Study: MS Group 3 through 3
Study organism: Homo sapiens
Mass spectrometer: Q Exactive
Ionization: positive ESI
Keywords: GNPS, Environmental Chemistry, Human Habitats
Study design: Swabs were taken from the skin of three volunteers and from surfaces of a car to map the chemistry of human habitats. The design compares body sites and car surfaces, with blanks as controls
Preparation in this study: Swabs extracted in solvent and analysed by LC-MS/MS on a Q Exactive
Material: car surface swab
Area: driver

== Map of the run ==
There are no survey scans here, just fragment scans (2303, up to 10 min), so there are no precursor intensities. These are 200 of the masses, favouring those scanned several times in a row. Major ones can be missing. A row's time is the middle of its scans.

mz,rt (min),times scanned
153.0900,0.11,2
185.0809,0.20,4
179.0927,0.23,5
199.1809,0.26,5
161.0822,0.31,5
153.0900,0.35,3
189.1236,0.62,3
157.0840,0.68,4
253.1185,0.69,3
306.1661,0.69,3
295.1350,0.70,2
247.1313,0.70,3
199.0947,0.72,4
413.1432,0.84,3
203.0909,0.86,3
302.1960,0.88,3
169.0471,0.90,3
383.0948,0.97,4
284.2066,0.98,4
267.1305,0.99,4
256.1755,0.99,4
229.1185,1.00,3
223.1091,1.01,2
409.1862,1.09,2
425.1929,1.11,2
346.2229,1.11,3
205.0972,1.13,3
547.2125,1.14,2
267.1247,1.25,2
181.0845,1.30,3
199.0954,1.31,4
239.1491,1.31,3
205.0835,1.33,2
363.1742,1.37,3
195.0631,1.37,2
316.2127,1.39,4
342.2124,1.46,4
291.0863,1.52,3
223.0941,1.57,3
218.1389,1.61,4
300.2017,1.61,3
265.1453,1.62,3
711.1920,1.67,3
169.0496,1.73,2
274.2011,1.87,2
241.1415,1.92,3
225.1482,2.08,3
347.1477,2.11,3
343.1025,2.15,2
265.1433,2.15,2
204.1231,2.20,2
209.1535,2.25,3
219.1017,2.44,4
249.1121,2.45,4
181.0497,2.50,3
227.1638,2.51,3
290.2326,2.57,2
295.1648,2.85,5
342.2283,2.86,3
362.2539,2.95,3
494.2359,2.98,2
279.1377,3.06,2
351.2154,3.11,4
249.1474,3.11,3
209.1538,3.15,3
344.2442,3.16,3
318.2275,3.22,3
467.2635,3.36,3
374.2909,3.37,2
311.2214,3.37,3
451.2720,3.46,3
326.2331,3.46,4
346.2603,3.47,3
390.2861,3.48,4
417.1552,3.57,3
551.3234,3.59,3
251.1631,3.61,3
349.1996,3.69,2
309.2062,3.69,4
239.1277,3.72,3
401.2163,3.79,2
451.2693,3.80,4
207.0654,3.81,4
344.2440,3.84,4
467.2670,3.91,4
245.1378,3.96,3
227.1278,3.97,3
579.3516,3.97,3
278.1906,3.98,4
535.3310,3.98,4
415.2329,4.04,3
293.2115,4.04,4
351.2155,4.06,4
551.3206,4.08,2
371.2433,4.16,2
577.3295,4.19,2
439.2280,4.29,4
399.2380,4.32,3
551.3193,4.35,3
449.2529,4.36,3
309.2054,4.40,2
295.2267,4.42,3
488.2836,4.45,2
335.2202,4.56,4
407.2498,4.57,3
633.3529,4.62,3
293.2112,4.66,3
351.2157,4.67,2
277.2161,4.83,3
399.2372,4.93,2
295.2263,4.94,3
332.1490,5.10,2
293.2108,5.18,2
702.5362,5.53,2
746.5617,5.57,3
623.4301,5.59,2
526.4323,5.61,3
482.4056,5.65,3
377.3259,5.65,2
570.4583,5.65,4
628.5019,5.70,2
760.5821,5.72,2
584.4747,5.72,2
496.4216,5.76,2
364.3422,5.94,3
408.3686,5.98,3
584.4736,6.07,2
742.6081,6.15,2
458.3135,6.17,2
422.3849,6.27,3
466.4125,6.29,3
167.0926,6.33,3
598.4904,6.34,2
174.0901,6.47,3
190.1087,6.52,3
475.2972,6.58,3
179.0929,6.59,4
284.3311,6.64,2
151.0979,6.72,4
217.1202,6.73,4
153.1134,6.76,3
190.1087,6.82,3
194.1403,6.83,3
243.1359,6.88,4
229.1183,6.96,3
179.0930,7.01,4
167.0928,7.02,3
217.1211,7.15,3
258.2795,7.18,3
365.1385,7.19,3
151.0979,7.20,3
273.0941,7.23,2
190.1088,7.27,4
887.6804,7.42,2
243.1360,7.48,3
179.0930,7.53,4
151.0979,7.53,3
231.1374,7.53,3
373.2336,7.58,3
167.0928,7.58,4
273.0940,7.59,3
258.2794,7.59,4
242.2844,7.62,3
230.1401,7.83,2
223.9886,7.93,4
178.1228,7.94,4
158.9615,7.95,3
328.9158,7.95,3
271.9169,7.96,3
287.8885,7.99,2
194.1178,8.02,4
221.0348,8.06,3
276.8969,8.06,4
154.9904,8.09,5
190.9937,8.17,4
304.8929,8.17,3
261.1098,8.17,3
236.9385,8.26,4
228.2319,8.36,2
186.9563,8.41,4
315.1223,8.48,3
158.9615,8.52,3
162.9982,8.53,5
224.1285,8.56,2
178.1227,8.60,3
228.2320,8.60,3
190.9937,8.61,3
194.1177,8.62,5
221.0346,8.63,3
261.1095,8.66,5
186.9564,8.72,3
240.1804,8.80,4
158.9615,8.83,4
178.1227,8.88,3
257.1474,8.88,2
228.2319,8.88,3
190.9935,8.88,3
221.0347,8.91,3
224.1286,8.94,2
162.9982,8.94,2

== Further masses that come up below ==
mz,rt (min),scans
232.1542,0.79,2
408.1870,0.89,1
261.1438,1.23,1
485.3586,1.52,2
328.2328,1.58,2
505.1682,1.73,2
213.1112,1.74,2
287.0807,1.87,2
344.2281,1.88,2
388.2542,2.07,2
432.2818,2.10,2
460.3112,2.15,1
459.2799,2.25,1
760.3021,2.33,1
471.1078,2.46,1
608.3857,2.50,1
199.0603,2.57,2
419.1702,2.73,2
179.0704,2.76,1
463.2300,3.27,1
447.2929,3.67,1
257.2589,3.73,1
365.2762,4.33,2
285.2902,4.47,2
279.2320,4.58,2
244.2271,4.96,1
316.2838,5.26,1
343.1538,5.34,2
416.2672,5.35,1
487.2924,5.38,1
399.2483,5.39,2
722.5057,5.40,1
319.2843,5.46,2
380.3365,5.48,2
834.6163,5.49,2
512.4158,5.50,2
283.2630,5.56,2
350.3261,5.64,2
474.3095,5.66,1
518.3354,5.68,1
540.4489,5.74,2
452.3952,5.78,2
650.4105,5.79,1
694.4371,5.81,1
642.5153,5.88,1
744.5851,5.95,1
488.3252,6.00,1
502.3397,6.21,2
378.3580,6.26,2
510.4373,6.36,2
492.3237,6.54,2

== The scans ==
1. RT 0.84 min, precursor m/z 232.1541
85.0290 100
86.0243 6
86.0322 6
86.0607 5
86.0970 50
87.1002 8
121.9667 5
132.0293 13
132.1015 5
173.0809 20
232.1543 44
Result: acylcarnitine; CAR 4:0; C11H21NO4; [M+H]+. Branching and the place of the chain on the backbone are not determined.
Assigned peaks:
- 232.1543 = C11H22NO4+ (precursor)
- 173.0809 = C8H13O4+
- 132.1015 = C6H14NO2+
- 132.0293 = C4H6NO4+
- 86.0970 = C5H12N+
- 86.0607 = C4H8NO+
- 86.0243 = C3H4NO2+
- 85.0290 = C4H5O2+

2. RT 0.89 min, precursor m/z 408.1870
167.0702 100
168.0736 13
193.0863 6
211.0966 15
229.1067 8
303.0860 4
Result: Tentatively COc1cc(CC(O)CO)cc(OC)c1OC1OC(CO)C(O)C(O)C1O or a related isomer (C17H26O10, [M+NH4]+).
Assigned peaks:
- 229.1067 = C11H17O5+
- 211.0966 = C11H15O4+
- 193.0863 = C11H13O3+
- 167.0702 = C9H11O3+

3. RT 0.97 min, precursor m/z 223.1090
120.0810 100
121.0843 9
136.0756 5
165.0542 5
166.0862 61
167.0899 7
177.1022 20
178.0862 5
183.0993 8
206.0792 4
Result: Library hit: Glycyl-L-phenylalanine; C11H14N2O3; [M+H]+; NCC(=O)NC(Cc1ccccc1)C(=O)O. Belongs to Carboxylic acids and derivatives.
Assigned peaks:
- 177.1022 = C10H13N2O+
- 166.0862 = C9H12NO2+ (*NC(Cc1ccccc1)C(=O)O)
- 165.0542 = C9H9O3+
- 120.0810 = C8H10N+ phenylalanine immonium

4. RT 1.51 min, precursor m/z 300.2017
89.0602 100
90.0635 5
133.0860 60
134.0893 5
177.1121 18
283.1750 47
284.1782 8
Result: C12H26O7, seen as [M+NH4]+; assigned to Hexaethylene glycol, OCCOCCOCCOCCOCCOCCO. Likely class: Organooxygen compounds.
Candidates for C12H26O7 [M+NH4]+, with the chance of each:
- Hexaethylene glycol, OCCOCCOCCOCCOCCOCCO (94%)
- none of these (6%)
Assigned peaks:
- 283.1750 = C12H27O7+
- 133.0860 = C6H13O3+ (*CCOCCOCCO)
- 89.0602 = C4H9O2+ (*CCOCCO)

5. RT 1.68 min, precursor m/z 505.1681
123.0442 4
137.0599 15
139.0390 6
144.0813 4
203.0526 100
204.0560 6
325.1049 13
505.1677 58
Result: [M+Na]+ of C23H30O11. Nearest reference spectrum Hovetrichoside A, COc1cc(C(CO)C(OC2OC(CO)C(O)C(O)C2O)c2ccc(O)c(OC)c2)ccc1O; the fit is partial, so an isomer is as likely. Belongs to Phenylpropanoids and polyketides / Stilbenes.
Assigned peaks:
- 505.1677 = C23H30NaO11+ (precursor)
- 325.1049 = C17H18NaO5+
- 203.0526 = C6H12NaO6+
- 137.0599 = C8H9O2+

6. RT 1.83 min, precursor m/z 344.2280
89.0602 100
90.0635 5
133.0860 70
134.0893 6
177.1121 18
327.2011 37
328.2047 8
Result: C14H30O8, seen as [M+NH4]+; assigned to heptaethylene glycol, OCCOCCOCCOCCOCCOCCOCCO. Likely class: Organooxygen compounds.
Candidates for C14H30O8 [M+NH4]+, with the chance of each:
- heptaethylene glycol, OCCOCCOCCOCCOCCOCCOCCO (96%)
- none of these (4%)
Assigned peaks:
- 327.2011 = C14H31O8+
- 177.1121 = C8H17O4+ (*CCOCCOCCOCCO)
- 133.0860 = C6H13O3+ (*CCOCCOCCO)
- 89.0602 = C4H9O2+ (*CCOCCO)

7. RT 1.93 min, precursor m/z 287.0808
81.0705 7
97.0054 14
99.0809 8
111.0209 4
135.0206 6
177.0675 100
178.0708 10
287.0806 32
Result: [M+H]+ of C9H20O6P2, probably CCC1(COP(C)(=O)OC)COP(C)(=O)OC1.
Candidates for C9H20O6P2 [M+H]+, with the chance of each:
- CCC1(COP(C)(=O)OC)COP(C)(=O)OC1 (78%)
- none of these (22%)
Assigned peaks:
- 287.0806 = C9H21O6P2+ (precursor)
- 177.0675 = C7H14O3P+ (*CC1(CC)COP(C)(=O)OC1)
- 135.0206 = C4H8O3P+
- 111.0209 = C2H8O3P+
- 99.0809 = C6H11O+
- 97.0054 = CH6O3P+
- 81.0705 = C6H9+

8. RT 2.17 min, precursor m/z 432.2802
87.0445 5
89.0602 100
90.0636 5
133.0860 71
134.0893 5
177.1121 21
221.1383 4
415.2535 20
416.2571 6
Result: [M+NH4]+ of C18H38O10, probably Nonaethylene glycol, OCCOCCOCCOCCOCCOCCOCCOCCOCCO. Likely class: Organooxygen compounds.
Candidates for C18H38O10 [M+NH4]+, with the chance of each:
- Nonaethylene glycol, OCCOCCOCCOCCOCCOCCOCCOCCOCCO (88%)
- none of these (12%)
Assigned peaks:
- 415.2535 = C18H39O10+
- 221.1383 = C10H21O5+ (*CCOCCOCCOCCOCCO)
- 177.1121 = C8H17O4+ (*CCOCCOCCOCCO)
- 133.0860 = C6H13O3+ (*CCOCCOCCO)
- 89.0602 = C4H9O2+ (*CCOCCO)
- 87.0445 = C4H7O2+

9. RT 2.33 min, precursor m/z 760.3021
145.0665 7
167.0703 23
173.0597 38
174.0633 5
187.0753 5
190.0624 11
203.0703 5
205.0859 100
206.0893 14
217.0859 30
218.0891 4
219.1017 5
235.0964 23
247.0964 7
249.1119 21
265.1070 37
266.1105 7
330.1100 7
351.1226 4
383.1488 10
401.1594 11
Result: C34H46O18, seen as [M+NH4]+. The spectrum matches Eleutheroside E, COc1cc(C2OCC3C(c4cc(OC)c(OC5OC(CO)C(O)C(O)C5O)c(OC)c4)OCC23)cc(OC)c1OC1OC(CO)C(O)C(O)C1O (MSI level 2). No standard was run, so an isomer is possible.
Assigned peaks:
- 401.1594 = C22H25O7+
- 383.1488 = C22H23O6+
- 265.1070 = C14H17O5+
- 247.0964 = C14H15O4+
- 235.0964 = C13H15O4+
- 219.1017 = C13H15O3+
- 217.0859 = C13H13O3+
- 205.0859 = C12H13O3+
- 203.0703 = C12H11O3+
- 190.0624 = C11H10O3+•
- 187.0753 = C12H11O2+
- 173.0597 = C11H9O2+
- 167.0703 = C9H11O3+

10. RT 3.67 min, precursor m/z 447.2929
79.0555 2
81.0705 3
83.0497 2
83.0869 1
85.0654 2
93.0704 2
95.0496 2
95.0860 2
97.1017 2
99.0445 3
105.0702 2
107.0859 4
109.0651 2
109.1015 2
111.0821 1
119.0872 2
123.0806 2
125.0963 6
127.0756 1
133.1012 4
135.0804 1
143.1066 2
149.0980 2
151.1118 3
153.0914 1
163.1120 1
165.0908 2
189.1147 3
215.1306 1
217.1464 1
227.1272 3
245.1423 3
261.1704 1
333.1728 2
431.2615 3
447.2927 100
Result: Likely PPG (7), CC(O)COC(C)COC(C)COC(C)COC(C)COC(C)COC(C)CO or a close isomer (C21H44O8, [M+Na]+). Another ion of the same compound would help confirm this.
Assigned peaks:
- 447.2927 = C21H44NaO8+ (precursor)
- 431.2615 = C20H40NaO8+
- 261.1704 = C13H25O5+
- 227.1272 = C12H19O4+
- 165.0908 = C10H13O2+
- 163.1120 = C11H15O+
- 153.0914 = C9H13O2+
- 151.1118 = C10H15O+
- 143.1066 = C8H15O2+
- 135.0804 = C9H11O+
- 133.1012 = C10H13+
- 127.0756 = C7H11O2+
- 109.1015 = C8H13+
- 109.0651 = C7H9O+
- 107.0859 = C8H11+
- 105.0702 = C8H9+
- 99.0445 = C5H7O2+
- 97.1017 = C7H13+
- 95.0860 = C7H11+
- 95.0496 = C6H7O+
- 93.0704 = C7H9+
- 85.0654 = C5H9O+
- 83.0497 = C5H7O+
- 81.0705 = C6H9+

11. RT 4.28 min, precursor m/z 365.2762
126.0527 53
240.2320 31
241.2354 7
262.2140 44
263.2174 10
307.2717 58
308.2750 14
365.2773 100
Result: Lauramidopropyl betaine, CCCCCCCCCCCC(=O)NCCC[N+](C)(C)CC(=O)[O-] or a close isomer (C19H38N2O3, [M+Na]+).
Assigned peaks:
- 365.2773 = C19H38N2NaO3+ (precursor)
- 307.2717 = C17H36N2NaO+
- 262.2140 = C15H29NNaO+
- 240.2320 = C15H30NO+
- 126.0527 = C4H9NNaO2+

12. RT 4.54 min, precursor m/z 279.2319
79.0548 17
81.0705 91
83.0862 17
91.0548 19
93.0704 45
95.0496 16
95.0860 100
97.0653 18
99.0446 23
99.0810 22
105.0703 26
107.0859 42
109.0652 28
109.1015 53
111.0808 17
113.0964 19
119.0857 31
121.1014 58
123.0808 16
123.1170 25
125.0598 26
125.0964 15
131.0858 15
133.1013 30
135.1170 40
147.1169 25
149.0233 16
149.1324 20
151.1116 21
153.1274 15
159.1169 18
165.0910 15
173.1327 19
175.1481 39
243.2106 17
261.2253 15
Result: [M+H]+ of C18H30O2. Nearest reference: FA 18:3; the fit is partial. Belongs to fatty acid.
Assigned peaks:
- 243.2106 = C18H27+
- 151.1116 = C10H15O+
- 149.1324 = C11H17+
- 147.1169 = C11H15+
- 135.1170 = C10H15+
- 133.1013 = C10H13+
- 131.0858 = C10H11+
- 123.1170 = C9H15+
- 121.1014 = C9H13+
- 119.0857 = C9H11+
- 111.0808 = C7H11O+
- 109.1015 = C8H13+
- 109.0652 = C7H9O+
- 107.0859 = C8H11+
- 105.0703 = C8H9+
- 99.0810 = C6H11O+
- 97.0653 = C6H9O+
- 95.0860 = C7H11+
- 93.0704 = C7H9+
- 91.0548 = C7H7+
- 83.0862 = C6H11+
- 81.0705 = C6H9+
- 79.0548 = C6H7+

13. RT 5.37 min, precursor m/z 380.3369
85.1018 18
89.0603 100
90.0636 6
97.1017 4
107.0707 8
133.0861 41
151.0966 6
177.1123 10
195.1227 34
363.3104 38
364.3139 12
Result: Likely 3,6,9,12-Tetraoxatetracosan-1-ol, CCCCCCCCCCCCOCCOCCOCCOCCO or a close isomer (C20H42O5, [M+NH4]+). Likely class: Organooxygen compounds.
Assigned peaks:
- 363.3104 = C20H43O5+
- 195.1227 = C8H19O5+
- 151.0966 = C6H15O4+
- 107.0707 = C4H11O3+
- 97.1017 = C7H13+
- 85.1018 = C6H13+

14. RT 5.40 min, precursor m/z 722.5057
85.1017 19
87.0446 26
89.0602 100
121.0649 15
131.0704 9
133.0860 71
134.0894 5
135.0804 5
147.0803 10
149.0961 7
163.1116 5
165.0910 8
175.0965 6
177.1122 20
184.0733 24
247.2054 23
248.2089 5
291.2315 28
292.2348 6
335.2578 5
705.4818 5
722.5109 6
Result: Tentatively CCCCCCCCCc1ccc(OCCOCCOCCOCCOCCOCCOCCOCCOCCOCCOCCO)cc1 or a related isomer (C37H68O12, [M+NH4]+). Likely class: Phenol ethers.
Candidates for C37H68O12 [M+NH4]+, with the chance of each:
- CCCCCCCCCc1ccc(OCCOCCOCCOCCOCCOCCOCCOCCOCCOCCOCCO)cc1 (34%)
- CCCCCCC(C)(C)c1ccc(OCCOCCOCCOCCOCCOCCOCCOCCOCCOCCOCCO)cc1 (9%)
- CCC(C)CCC(CC)c1ccc(OCCOCCOCCOCCOCCOCCOCCOCCOCCOCCOCCO)cc1 (4%)
- none of these (53%)
Assigned peaks:
- 722.5109 = C37H72NO12+ (precursor)
- 705.4818 = C37H69O12+
- 335.2578 = C21H35O3+
- 291.2315 = C19H31O2+
- 247.2054 = C17H27O+
- 177.1122 = C8H17O4+
- 175.0965 = C8H15O4+
- 165.0910 = C10H13O2+
- 163.1116 = C11H15O+
- 149.0961 = C10H13O+
- 147.0803 = C10H11O+
- 135.0804 = C9H11O+
- 133.0860 = C6H13O3+
- 131.0704 = C6H11O3+
- 121.0649 = C8H9O+
- 89.0602 = C4H9O2+
- 87.0446 = C4H7O2+
- 85.1017 = C6H13+

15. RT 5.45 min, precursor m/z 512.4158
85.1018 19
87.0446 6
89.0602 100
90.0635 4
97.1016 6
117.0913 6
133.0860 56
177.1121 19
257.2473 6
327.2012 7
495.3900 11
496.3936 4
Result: Tentatively Dodecylheptaglycol, CCCCCCCCCCCCOCCOCCOCCOCCOCCOCCOCCO or a related isomer (C26H54O8, [M+NH4]+). Likely class: Organooxygen compounds.
Assigned peaks:
- 495.3900 = C26H55O8+
- 327.2012 = C14H31O8+
- 257.2473 = C16H33O2+
- 177.1121 = C8H17O4+
- 133.0860 = C6H13O3+
- 117.0913 = C6H13O2+
- 97.1016 = C7H13+
- 89.0602 = C4H9O2+
- 87.0446 = C4H7O2+
- 85.1018 = C6H13+

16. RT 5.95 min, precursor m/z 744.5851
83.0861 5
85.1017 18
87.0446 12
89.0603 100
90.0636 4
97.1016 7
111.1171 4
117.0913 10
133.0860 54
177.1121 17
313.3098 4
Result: Tentatively CCCCCCCCCCCCCCCCOCCOCCOCCOCCOCCOCCOCCOCCOCCOCCOCCO or a related isomer (C38H78O12, [M+NH4]+). Likely class: Organooxygen compounds.
Assigned peaks:
- 313.3098 = C20H41O2+
- 177.1121 = C8H17O4+
- 133.0860 = C6H13O3+
- 117.0913 = C6H13O2+
- 111.1171 = C8H15+
- 97.1016 = C7H13+
- 89.0603 = C4H9O2+
- 87.0446 = C4H7O2+
- 85.1017 = C6H13+
- 83.0861 = C6H11+

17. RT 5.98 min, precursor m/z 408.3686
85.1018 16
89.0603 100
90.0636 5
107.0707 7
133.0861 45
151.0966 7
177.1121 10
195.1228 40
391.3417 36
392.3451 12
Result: Tentatively 2-[2-[2-(2-tetradecoxyethoxy)ethoxy]ethoxy]ethanol, CCCCCCCCCCCCCCOCCOCCOCCOCCO or a related isomer (C22H46O5, [M+NH4]+). Likely class: Organooxygen compounds.
Assigned peaks:
- 391.3417 = C22H47O5+
- 195.1228 = C8H19O5+
- 151.0966 = C6H15O4+
- 107.0707 = C4H11O3+
- 85.1018 = C6H13+

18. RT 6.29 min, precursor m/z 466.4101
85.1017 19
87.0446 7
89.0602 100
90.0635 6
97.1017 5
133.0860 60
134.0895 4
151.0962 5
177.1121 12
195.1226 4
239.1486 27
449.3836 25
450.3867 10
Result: Tentatively CCCCCCCCCCCCCCCOCCOCCOCCOCCOCCO or a related isomer (C25H52O6, [M+NH4]+). Likely class: Organooxygen compounds.
Assigned peaks:
- 449.3836 = C25H53O6+
- 239.1486 = C10H23O6+
- 195.1226 = C8H19O5+
- 151.0962 = C6H15O4+
- 97.1017 = C7H13+
- 87.0446 = C4H7O2+
- 85.1017 = C6H13+

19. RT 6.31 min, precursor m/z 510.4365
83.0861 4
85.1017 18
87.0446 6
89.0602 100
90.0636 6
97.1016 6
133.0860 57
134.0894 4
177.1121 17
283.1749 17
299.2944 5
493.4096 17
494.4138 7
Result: Tentatively CCCCCCCCCCCCCCCOCCOCCOCCOCCOCCOCCO or a related isomer (C27H56O7, [M+NH4]+).
Assigned peaks:
- 493.4096 = C27H57O7+
- 283.1749 = C12H27O7+
- 97.1016 = C7H13+
- 87.0446 = C4H7O2+
- 85.1017 = C6H13+
- 83.0861 = C6H11+

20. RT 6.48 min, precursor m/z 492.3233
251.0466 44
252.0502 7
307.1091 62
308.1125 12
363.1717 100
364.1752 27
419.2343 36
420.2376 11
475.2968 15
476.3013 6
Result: Tentatively bis(2,4-ditert-butylphenyl) hydrogen phosphate, CC(C)(C)c1ccc(OP(=O)(O)Oc2ccc(C(C)(C)C)cc2C(C)(C)C)c(C(C)(C)C)c1 (C28H43O4P, [M+NH4]+). Likely class: Organic phosphoric acids and derivatives.
Candidates for C28H43O4P [M+NH4]+, with the chance of each:
- bis(2,4-ditert-butylphenyl) hydrogen phosphate, CC(C)(C)c1ccc(OP(=O)(O)Oc2ccc(C(C)(C)C)cc2C(C)(C)C)c(C(C)(C)C)c1 (64%)
- bis(2,6-ditert-butylphenyl) hydrogen phosphate, CC(C)(C)c1cccc(C(C)(C)C)c1OP(=O)(O)Oc1c(C(C)(C)C)cccc1C(C)(C)C (4%)
- bis(3,5-ditert-butylphenyl) hydrogen phosphate, CC(C)(C)c1cc(OP(=O)(O)Oc2cc(C(C)(C)C)cc(C(C)(C)C)c2)cc(C(C)(C)C)c1 (3%)
- none of these (29%)
Assigned peaks:
- 475.2968 = C28H44O4P+
- 419.2343 = C24H36O4P+
- 363.1717 = C20H28O4P+
- 307.1091 = C16H20O4P+
- 251.0466 = C12H12O4P+

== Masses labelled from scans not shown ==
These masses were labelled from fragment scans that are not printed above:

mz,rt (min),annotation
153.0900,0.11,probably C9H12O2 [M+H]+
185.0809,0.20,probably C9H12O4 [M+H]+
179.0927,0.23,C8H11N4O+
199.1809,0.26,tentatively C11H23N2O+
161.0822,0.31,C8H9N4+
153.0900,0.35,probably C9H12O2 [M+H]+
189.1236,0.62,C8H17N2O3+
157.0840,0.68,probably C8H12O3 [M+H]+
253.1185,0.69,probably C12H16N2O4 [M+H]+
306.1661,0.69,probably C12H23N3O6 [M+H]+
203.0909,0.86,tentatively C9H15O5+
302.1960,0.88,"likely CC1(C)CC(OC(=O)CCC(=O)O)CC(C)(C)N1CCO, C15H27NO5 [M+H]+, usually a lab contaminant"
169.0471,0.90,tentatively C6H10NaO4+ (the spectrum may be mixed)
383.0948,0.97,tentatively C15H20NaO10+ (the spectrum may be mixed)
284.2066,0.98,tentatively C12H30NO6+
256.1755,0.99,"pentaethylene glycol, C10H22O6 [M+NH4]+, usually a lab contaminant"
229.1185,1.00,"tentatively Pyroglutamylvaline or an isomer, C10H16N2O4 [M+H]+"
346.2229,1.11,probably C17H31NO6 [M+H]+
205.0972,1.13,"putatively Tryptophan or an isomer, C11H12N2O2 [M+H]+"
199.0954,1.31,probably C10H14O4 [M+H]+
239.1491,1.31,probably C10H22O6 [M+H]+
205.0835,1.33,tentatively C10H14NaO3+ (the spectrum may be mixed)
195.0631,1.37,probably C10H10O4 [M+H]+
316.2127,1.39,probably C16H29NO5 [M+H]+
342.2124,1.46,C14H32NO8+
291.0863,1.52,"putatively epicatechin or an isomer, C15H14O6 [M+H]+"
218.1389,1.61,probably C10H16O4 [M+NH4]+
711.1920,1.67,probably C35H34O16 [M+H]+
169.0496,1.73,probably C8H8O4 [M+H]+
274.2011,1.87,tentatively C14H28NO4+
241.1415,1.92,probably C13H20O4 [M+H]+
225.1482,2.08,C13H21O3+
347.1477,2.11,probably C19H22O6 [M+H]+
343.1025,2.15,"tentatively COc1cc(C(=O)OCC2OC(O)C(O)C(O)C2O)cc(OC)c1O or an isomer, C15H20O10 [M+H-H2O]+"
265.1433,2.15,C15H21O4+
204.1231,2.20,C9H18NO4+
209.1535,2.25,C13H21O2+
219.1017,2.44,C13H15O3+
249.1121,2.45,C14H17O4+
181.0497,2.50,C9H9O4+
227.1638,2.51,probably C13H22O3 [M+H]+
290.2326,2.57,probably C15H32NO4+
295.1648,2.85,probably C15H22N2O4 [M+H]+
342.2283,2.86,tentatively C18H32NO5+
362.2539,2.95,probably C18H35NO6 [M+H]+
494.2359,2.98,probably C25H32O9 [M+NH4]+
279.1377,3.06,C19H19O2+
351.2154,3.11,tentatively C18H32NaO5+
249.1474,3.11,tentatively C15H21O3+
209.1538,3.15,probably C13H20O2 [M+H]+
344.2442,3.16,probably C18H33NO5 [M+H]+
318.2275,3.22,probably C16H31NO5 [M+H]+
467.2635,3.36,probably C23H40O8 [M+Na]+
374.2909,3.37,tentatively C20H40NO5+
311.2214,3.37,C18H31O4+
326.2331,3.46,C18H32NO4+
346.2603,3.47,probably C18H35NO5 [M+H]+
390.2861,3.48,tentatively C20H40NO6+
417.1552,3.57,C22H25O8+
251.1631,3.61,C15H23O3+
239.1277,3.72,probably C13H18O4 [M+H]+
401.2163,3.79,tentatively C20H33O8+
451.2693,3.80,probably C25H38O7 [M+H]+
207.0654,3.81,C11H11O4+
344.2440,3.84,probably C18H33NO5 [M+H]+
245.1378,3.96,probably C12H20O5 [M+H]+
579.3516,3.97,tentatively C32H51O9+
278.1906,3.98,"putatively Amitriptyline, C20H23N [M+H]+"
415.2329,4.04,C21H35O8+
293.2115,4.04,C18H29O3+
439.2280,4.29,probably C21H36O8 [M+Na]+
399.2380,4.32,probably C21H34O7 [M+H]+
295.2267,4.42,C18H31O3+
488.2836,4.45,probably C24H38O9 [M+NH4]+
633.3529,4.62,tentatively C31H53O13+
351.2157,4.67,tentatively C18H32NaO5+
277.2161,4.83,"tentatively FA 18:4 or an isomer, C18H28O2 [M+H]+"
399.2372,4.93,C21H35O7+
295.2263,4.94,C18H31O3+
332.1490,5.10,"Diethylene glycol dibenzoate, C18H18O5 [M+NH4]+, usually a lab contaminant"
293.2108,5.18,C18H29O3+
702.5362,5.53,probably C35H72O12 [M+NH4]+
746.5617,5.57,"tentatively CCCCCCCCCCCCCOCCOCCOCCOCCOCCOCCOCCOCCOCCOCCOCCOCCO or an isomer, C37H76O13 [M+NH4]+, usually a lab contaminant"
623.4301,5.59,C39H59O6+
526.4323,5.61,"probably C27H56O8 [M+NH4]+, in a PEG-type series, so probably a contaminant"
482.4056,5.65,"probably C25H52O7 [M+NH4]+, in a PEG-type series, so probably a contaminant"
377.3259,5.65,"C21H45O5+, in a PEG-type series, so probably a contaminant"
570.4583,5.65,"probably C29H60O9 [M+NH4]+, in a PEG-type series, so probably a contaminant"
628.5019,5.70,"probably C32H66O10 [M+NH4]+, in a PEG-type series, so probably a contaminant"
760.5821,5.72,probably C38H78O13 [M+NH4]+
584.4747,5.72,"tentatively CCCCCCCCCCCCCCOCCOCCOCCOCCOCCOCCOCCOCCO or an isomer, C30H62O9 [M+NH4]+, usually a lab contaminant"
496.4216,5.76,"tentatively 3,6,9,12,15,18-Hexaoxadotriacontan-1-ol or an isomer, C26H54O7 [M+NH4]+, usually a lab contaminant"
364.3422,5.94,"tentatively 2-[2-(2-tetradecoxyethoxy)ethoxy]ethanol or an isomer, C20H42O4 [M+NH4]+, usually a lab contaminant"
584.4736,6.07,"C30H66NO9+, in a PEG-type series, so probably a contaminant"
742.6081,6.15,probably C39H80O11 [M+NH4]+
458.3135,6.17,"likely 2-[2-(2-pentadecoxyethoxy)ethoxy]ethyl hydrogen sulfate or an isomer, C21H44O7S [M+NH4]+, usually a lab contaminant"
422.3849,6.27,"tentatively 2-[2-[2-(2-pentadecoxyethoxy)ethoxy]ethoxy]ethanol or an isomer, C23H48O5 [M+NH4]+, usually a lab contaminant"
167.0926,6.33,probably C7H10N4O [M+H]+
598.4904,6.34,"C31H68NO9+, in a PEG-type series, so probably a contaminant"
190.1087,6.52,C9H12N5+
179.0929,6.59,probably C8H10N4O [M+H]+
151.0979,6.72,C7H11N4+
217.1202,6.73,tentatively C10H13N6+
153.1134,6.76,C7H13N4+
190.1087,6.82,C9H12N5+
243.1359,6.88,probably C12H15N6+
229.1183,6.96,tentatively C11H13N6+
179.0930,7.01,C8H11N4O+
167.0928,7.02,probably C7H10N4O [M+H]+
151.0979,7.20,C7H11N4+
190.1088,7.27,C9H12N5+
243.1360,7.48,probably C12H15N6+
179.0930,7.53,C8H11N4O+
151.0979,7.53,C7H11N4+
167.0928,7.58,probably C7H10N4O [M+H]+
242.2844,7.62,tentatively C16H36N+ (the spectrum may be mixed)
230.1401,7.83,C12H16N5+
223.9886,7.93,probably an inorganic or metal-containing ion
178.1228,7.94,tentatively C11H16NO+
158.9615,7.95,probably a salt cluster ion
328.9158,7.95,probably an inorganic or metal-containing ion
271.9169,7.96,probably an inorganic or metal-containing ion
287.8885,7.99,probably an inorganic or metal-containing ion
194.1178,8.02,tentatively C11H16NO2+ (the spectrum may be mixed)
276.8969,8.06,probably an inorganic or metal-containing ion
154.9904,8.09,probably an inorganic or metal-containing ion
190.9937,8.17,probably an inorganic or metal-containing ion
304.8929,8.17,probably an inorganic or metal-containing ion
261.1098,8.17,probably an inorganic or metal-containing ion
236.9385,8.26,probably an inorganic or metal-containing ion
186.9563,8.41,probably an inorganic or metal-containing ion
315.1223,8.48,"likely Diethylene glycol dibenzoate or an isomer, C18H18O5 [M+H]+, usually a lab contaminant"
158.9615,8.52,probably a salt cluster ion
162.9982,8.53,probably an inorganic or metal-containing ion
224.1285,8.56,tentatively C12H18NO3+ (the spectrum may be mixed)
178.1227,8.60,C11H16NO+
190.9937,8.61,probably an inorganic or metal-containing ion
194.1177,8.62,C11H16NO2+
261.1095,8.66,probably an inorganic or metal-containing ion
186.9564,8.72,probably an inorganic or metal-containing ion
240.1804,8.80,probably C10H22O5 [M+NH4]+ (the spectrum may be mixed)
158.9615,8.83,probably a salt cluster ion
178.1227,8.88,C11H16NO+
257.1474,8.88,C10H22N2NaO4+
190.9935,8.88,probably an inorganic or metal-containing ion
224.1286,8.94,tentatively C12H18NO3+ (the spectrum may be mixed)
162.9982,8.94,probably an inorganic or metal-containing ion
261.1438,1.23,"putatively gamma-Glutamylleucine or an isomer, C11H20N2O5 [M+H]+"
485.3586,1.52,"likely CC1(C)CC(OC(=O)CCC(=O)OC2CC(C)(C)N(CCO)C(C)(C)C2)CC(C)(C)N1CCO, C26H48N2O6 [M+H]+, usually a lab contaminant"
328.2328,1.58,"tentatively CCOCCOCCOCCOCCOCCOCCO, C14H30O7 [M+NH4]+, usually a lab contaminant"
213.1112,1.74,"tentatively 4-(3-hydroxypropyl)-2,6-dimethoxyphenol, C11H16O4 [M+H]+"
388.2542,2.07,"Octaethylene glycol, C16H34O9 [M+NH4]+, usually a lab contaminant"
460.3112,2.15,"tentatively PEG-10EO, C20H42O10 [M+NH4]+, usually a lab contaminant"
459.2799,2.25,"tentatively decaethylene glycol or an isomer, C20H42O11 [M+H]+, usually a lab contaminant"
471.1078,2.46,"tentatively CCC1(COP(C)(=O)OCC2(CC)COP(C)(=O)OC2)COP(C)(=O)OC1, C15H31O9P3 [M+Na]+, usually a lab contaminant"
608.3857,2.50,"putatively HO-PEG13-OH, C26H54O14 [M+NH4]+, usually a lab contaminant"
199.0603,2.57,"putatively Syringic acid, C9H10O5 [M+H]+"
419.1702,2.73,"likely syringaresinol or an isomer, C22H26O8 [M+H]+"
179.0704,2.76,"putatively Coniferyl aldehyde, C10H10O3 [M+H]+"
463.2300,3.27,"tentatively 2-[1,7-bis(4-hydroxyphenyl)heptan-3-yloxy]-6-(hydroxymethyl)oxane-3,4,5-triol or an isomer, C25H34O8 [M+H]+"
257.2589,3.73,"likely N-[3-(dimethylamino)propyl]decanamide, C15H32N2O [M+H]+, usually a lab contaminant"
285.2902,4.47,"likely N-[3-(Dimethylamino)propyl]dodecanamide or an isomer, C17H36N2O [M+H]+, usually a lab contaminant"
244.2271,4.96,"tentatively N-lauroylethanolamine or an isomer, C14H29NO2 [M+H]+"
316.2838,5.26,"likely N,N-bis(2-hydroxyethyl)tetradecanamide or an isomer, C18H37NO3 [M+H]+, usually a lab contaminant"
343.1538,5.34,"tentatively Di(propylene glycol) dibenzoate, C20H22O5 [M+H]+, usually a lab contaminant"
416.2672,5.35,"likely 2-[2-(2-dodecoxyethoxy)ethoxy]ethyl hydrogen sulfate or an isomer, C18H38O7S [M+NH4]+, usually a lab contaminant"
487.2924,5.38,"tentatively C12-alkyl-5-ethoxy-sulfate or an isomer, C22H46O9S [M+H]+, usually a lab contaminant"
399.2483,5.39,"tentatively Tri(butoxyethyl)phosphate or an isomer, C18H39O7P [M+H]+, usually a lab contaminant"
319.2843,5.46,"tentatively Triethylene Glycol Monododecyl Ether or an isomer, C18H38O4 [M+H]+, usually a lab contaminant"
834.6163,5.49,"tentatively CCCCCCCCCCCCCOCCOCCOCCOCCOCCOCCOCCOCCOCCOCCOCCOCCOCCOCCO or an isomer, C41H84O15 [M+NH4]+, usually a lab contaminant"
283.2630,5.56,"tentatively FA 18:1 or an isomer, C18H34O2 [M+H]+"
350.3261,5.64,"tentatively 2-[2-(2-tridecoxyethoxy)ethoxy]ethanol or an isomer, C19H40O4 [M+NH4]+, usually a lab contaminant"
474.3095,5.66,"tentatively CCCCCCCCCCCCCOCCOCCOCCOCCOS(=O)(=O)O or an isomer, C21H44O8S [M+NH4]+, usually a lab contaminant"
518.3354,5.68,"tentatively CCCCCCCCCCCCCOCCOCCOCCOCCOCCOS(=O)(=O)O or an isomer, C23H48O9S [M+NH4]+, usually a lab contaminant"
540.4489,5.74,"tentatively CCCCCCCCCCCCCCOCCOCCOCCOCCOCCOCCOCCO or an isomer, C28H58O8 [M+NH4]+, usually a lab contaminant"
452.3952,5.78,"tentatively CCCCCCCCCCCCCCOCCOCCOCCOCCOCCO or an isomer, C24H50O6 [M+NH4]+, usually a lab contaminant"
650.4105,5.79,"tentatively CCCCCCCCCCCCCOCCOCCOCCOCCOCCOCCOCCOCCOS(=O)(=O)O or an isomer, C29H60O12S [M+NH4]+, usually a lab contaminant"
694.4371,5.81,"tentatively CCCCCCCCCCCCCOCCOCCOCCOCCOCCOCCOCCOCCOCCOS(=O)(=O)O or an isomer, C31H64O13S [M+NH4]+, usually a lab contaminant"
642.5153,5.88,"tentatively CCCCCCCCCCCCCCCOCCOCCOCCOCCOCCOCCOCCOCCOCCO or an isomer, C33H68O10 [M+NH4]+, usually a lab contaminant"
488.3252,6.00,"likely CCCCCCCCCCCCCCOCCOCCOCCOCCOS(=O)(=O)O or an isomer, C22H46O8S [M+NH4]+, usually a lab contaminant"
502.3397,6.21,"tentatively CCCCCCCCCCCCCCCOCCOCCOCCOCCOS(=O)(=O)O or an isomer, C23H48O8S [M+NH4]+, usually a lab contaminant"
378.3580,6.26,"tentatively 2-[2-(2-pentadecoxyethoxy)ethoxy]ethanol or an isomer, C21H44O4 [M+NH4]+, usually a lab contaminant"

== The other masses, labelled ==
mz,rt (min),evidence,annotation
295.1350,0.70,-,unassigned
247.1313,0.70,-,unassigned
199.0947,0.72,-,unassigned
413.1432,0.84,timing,probably [M+Na]+ of the molecule that gives 408.1870 (tentatively COc1cc(CC(O)CO)cc(OC)c1OC1OC(CO)C(O)C(O)C1O or an isomer)
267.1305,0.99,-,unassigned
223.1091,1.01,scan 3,"putatively Glycyl-L-phenylalanine, C11H14N2O3 [M+H]+"
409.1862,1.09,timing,probably [2M+H]+ of the molecule that gives 205.0972 (putatively Tryptophan or an isomer)
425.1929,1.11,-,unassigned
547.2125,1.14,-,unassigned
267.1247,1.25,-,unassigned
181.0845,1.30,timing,probably [M+H-H2O]+ of the molecule that gives 199.0954 (C10H14O4)
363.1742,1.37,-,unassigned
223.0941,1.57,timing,probably [M+Na]+ of the molecule that gives 218.1389 (C10H16O4)
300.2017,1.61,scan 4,"Hexaethylene glycol, C12H26O7 [M+NH4]+, usually a lab contaminant"
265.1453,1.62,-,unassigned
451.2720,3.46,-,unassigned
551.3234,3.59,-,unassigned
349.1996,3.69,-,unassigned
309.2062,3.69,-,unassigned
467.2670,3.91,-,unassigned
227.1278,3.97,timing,probably [M+H-H2O]+ of the molecule that gives 245.1378 (C12H20O5)
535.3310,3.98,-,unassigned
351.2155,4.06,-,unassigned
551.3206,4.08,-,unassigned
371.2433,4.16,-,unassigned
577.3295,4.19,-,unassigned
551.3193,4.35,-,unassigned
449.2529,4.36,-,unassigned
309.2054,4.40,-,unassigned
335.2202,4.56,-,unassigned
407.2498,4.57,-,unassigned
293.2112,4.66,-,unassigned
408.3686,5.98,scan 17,"tentatively 2-[2-[2-(2-tetradecoxyethoxy)ethoxy]ethoxy]ethanol or an isomer, C22H46O5 [M+NH4]+, usually a lab contaminant"
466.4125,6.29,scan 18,"tentatively CCCCCCCCCCCCCCCOCCOCCOCCOCCOCCO or an isomer, C25H52O6 [M+NH4]+, usually a lab contaminant"
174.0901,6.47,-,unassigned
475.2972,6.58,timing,"probably [M+H]+ of the molecule that gives 492.3237 (C28H43O4P), usually a lab contaminant"
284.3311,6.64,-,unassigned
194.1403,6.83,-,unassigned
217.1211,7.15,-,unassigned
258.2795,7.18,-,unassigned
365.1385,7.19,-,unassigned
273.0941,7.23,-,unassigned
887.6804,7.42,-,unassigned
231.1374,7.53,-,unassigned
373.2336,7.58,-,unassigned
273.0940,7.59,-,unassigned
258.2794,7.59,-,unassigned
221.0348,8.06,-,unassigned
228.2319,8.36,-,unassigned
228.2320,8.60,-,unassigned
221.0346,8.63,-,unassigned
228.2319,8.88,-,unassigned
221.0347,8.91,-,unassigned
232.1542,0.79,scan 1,"CAR 4:0, C11H21NO4 [M+H]+"
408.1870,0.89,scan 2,"tentatively COc1cc(CC(O)CO)cc(OC)c1OC1OC(CO)C(O)C(O)C1O or an isomer, C17H26O10 [M+NH4]+"
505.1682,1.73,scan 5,"tentatively Hovetrichoside A or an isomer, C23H30O11 [M+Na]+"
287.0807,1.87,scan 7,"likely CCC1(COP(C)(=O)OC)COP(C)(=O)OC1, C9H20O6P2 [M+H]+, usually a lab contaminant"
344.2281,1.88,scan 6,"heptaethylene glycol, C14H30O8 [M+NH4]+, usually a lab contaminant"
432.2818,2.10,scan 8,"likely Nonaethylene glycol, C18H38O10 [M+NH4]+, usually a lab contaminant"
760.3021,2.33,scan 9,"putatively Eleutheroside E or an isomer, C34H46O18 [M+NH4]+"
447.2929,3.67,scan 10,"likely PPG (7) or an isomer, C21H44O8 [M+Na]+, usually a lab contaminant"
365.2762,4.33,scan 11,"Lauramidopropyl betaine or an isomer, C19H38N2O3 [M+Na]+, usually a lab contaminant"
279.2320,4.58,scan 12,"tentatively FA 18:3 or an isomer, C18H30O2 [M+H]+"
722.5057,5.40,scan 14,"tentatively CCCCCCCCCc1ccc(OCCOCCOCCOCCOCCOCCOCCOCCOCCOCCOCCO)cc1 or an isomer, C37H68O12 [M+NH4]+, usually a lab contaminant"
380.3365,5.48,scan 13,"likely 3,6,9,12-Tetraoxatetracosan-1-ol or an isomer, C20H42O5 [M+NH4]+, usually a lab contaminant"
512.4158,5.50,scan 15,"tentatively Dodecylheptaglycol or an isomer, C26H54O8 [M+NH4]+, usually a lab contaminant"
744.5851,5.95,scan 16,"tentatively CCCCCCCCCCCCCCCCOCCOCCOCCOCCOCCOCCOCCOCCOCCOCCOCCO or an isomer, C38H78O12 [M+NH4]+, usually a lab contaminant"
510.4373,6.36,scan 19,"tentatively CCCCCCCCCCCCCCCOCCOCCOCCOCCOCCOCCO or an isomer, C27H56O7 [M+NH4]+, usually a lab contaminant"
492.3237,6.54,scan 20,"tentatively bis(2,4-ditert-butylphenyl) hydrogen phosphate, C28H43O4P [M+NH4]+, usually a lab contaminant"

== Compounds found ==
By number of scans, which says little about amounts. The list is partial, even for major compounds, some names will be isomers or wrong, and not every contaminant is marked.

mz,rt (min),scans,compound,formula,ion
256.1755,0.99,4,"pentaethylene glycol, usually a lab contaminant",C10H22O6,[M+NH4]+
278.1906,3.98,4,putatively Amitriptyline,C20H23N,[M+H]+
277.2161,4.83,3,tentatively FA 18:4 or an isomer,C18H28O2,[M+H]+
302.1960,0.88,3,"likely CC1(C)CC(OC(=O)CCC(=O)O)CC(C)(C)N1CCO, usually a lab contaminant",C15H27NO5,[M+H]+
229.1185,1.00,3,tentatively Pyroglutamylvaline or an isomer,C10H16N2O4,[M+H]+
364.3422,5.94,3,"tentatively 2-[2-(2-tetradecoxyethoxy)ethoxy]ethanol or an isomer, usually a lab contaminant",C20H42O4,[M+NH4]+
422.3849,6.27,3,"tentatively 2-[2-[2-(2-pentadecoxyethoxy)ethoxy]ethoxy]ethanol or an isomer, usually a lab contaminant",C23H48O5,[M+NH4]+
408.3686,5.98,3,"tentatively 2-[2-[2-(2-tetradecoxyethoxy)ethoxy]ethoxy]ethanol or an isomer, usually a lab contaminant",C22H46O5,[M+NH4]+
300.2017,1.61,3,"Hexaethylene glycol, usually a lab contaminant",C12H26O7,[M+NH4]+
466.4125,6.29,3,"tentatively CCCCCCCCCCCCCCCOCCOCCOCCOCCOCCO or an isomer, usually a lab contaminant",C25H52O6,[M+NH4]+
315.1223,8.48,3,"likely Diethylene glycol dibenzoate or an isomer, usually a lab contaminant",C18H18O5,[M+H]+
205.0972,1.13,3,putatively Tryptophan or an isomer,C11H12N2O2,[M+H]+
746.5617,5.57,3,"tentatively CCCCCCCCCCCCCOCCOCCOCCOCCOCCOCCOCCOCCOCCOCCOCCOCCO or an isomer, usually a lab contaminant",C37H76O13,[M+NH4]+
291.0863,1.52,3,putatively epicatechin or an isomer,C15H14O6,[M+H]+
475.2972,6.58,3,"tentatively bis(2,4-ditert-butylphenyl) hydrogen phosphate, usually a lab contaminant",C28H43O4P,probably [M+H]+
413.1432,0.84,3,tentatively COc1cc(CC(O)CO)cc(OC)c1OC1OC(CO)C(O)C(O)C1O or an isomer,C17H26O10,probably [M+Na]+
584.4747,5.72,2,"tentatively CCCCCCCCCCCCCCOCCOCCOCCOCCOCCOCCOCCOCCO or an isomer, usually a lab contaminant",C30H62O9,[M+NH4]+
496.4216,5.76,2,"tentatively 3,6,9,12,15,18-Hexaoxadotriacontan-1-ol or an isomer, usually a lab contaminant",C26H54O7,[M+NH4]+
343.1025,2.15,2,tentatively COc1cc(C(=O)OCC2OC(O)C(O)C(O)C2O)cc(OC)c1O or an isomer,C15H20O10,[M+H-H2O]+
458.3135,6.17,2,"likely 2-[2-(2-pentadecoxyethoxy)ethoxy]ethyl hydrogen sulfate or an isomer, usually a lab contaminant",C21H44O7S,[M+NH4]+
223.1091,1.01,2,putatively Glycyl-L-phenylalanine,C11H14N2O3,[M+H]+
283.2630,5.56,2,tentatively FA 18:1 or an isomer,C18H34O2,[M+H]+
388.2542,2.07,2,"Octaethylene glycol, usually a lab contaminant",C16H34O9,[M+NH4]+
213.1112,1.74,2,"tentatively 4-(3-hydroxypropyl)-2,6-dimethoxyphenol",C11H16O4,[M+H]+
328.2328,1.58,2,"tentatively CCOCCOCCOCCOCCOCCOCCO, usually a lab contaminant",C14H30O7,[M+NH4]+
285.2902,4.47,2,"likely N-[3-(Dimethylamino)propyl]dodecanamide or an isomer, usually a lab contaminant",C17H36N2O,[M+H]+
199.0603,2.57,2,putatively Syringic acid,C9H10O5,[M+H]+
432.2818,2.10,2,"likely Nonaethylene glycol, usually a lab contaminant",C18H38O10,[M+NH4]+
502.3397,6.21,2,"tentatively CCCCCCCCCCCCCCCOCCOCCOCCOCCOS(=O)(=O)O or an isomer, usually a lab contaminant",C23H48O8S,[M+NH4]+
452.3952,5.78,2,"tentatively CCCCCCCCCCCCCCOCCOCCOCCOCCOCCO or an isomer, usually a lab contaminant",C24H50O6,[M+NH4]+
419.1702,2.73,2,likely syringaresinol or an isomer,C22H26O8,[M+H]+
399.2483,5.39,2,"tentatively Tri(butoxyethyl)phosphate or an isomer, usually a lab contaminant",C18H39O7P,[M+H]+
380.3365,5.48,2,"likely 3,6,9,12-Tetraoxatetracosan-1-ol or an isomer, usually a lab contaminant",C20H42O5,[M+NH4]+
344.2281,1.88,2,"heptaethylene glycol, usually a lab contaminant",C14H30O8,[M+NH4]+
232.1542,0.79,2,CAR 4:0,C11H21NO4,[M+H]+
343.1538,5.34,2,"tentatively Di(propylene glycol) dibenzoate, usually a lab contaminant",C20H22O5,[M+H]+
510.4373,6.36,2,"tentatively CCCCCCCCCCCCCCCOCCOCCOCCOCCOCCOCCO or an isomer, usually a lab contaminant",C27H56O7,[M+NH4]+
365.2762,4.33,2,"Lauramidopropyl betaine or an isomer, usually a lab contaminant",C19H38N2O3,[M+Na]+
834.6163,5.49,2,"tentatively CCCCCCCCCCCCCOCCOCCOCCOCCOCCOCCOCCOCCOCCOCCOCCOCCOCCOCCO or an isomer, usually a lab contaminant",C41H84O15,[M+NH4]+
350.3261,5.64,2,"tentatively 2-[2-(2-tridecoxyethoxy)ethoxy]ethanol or an isomer, usually a lab contaminant",C19H40O4,[M+NH4]+
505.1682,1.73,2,tentatively Hovetrichoside A or an isomer,C23H30O11,[M+Na]+
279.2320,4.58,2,tentatively FA 18:3 or an isomer,C18H30O2,[M+H]+
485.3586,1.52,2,"likely CC1(C)CC(OC(=O)CCC(=O)OC2CC(C)(C)N(CCO)C(C)(C)C2)CC(C)(C)N1CCO, usually a lab contaminant",C26H48N2O6,[M+H]+
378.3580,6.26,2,"tentatively 2-[2-(2-pentadecoxyethoxy)ethoxy]ethanol or an isomer, usually a lab contaminant",C21H44O4,[M+NH4]+
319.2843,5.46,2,"tentatively Triethylene Glycol Monododecyl Ether or an isomer, usually a lab contaminant",C18H38O4,[M+H]+
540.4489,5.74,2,"tentatively CCCCCCCCCCCCCCOCCOCCOCCOCCOCCOCCOCCO or an isomer, usually a lab contaminant",C28H58O8,[M+NH4]+
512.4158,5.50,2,"tentatively Dodecylheptaglycol or an isomer, usually a lab contaminant",C26H54O8,[M+NH4]+
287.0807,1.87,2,"likely CCC1(COP(C)(=O)OC)COP(C)(=O)OC1, usually a lab contaminant",C9H20O6P2,[M+H]+
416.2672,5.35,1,"likely 2-[2-(2-dodecoxyethoxy)ethoxy]ethyl hydrogen sulfate or an isomer, usually a lab contaminant",C18H38O7S,[M+NH4]+
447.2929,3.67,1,"likely PPG (7) or an isomer, usually a lab contaminant",C21H44O8,[M+Na]+
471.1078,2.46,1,"tentatively CCC1(COP(C)(=O)OCC2(CC)COP(C)(=O)OC2)COP(C)(=O)OC1, usually a lab contaminant",C15H31O9P3,[M+Na]+
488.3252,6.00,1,"likely CCCCCCCCCCCCCCOCCOCCOCCOCCOS(=O)(=O)O or an isomer, usually a lab contaminant",C22H46O8S,[M+NH4]+
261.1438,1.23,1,putatively gamma-Glutamylleucine or an isomer,C11H20N2O5,[M+H]+
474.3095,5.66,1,"tentatively CCCCCCCCCCCCCOCCOCCOCCOCCOS(=O)(=O)O or an isomer, usually a lab contaminant",C21H44O8S,[M+NH4]+
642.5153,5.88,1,"tentatively CCCCCCCCCCCCCCCOCCOCCOCCOCCOCCOCCOCCOCCOCCO or an isomer, usually a lab contaminant",C33H68O10,[M+NH4]+
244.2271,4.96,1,tentatively N-lauroylethanolamine or an isomer,C14H29NO2,[M+H]+
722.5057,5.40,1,"tentatively CCCCCCCCCc1ccc(OCCOCCOCCOCCOCCOCCOCCOCCOCCOCCOCCO)cc1 or an isomer, usually a lab contaminant",C37H68O12,[M+NH4]+
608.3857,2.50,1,"putatively HO-PEG13-OH, usually a lab contaminant",C26H54O14,[M+NH4]+
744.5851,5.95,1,"tentatively CCCCCCCCCCCCCCCCOCCOCCOCCOCCOCCOCCOCCOCCOCCOCCOCCO or an isomer, usually a lab contaminant",C38H78O12,[M+NH4]+
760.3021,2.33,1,putatively Eleutheroside E or an isomer,C34H46O18,[M+NH4]+
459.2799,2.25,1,"tentatively decaethylene glycol or an isomer, usually a lab contaminant",C20H42O11,[M+H]+
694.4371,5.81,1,"tentatively CCCCCCCCCCCCCOCCOCCOCCOCCOCCOCCOCCOCCOCCOS(=O)(=O)O or an isomer, usually a lab contaminant",C31H64O13S,[M+NH4]+
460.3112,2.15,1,"tentatively PEG-10EO, usually a lab contaminant",C20H42O10,[M+NH4]+
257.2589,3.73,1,"likely N-[3-(dimethylamino)propyl]decanamide, usually a lab contaminant",C15H32N2O,[M+H]+
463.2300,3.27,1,"tentatively 2-[1,7-bis(4-hydroxyphenyl)heptan-3-yloxy]-6-(hydroxymethyl)oxane-3,4,5-triol or an isomer",C25H34O8,[M+H]+
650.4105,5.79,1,"tentatively CCCCCCCCCCCCCOCCOCCOCCOCCOCCOCCOCCOCCOS(=O)(=O)O or an isomer, usually a lab contaminant",C29H60O12S,[M+NH4]+
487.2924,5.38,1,"tentatively C12-alkyl-5-ethoxy-sulfate or an isomer, usually a lab contaminant",C22H46O9S,[M+H]+
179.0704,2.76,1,putatively Coniferyl aldehyde,C10H10O3,[M+H]+
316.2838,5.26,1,"likely N,N-bis(2-hydroxyethyl)tetradecanamide or an isomer, usually a lab contaminant",C18H37NO3,[M+H]+
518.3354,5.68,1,"tentatively CCCCCCCCCCCCCOCCOCCOCCOCCOCCOS(=O)(=O)O or an isomer, usually a lab contaminant",C23H48O9S,[M+NH4]+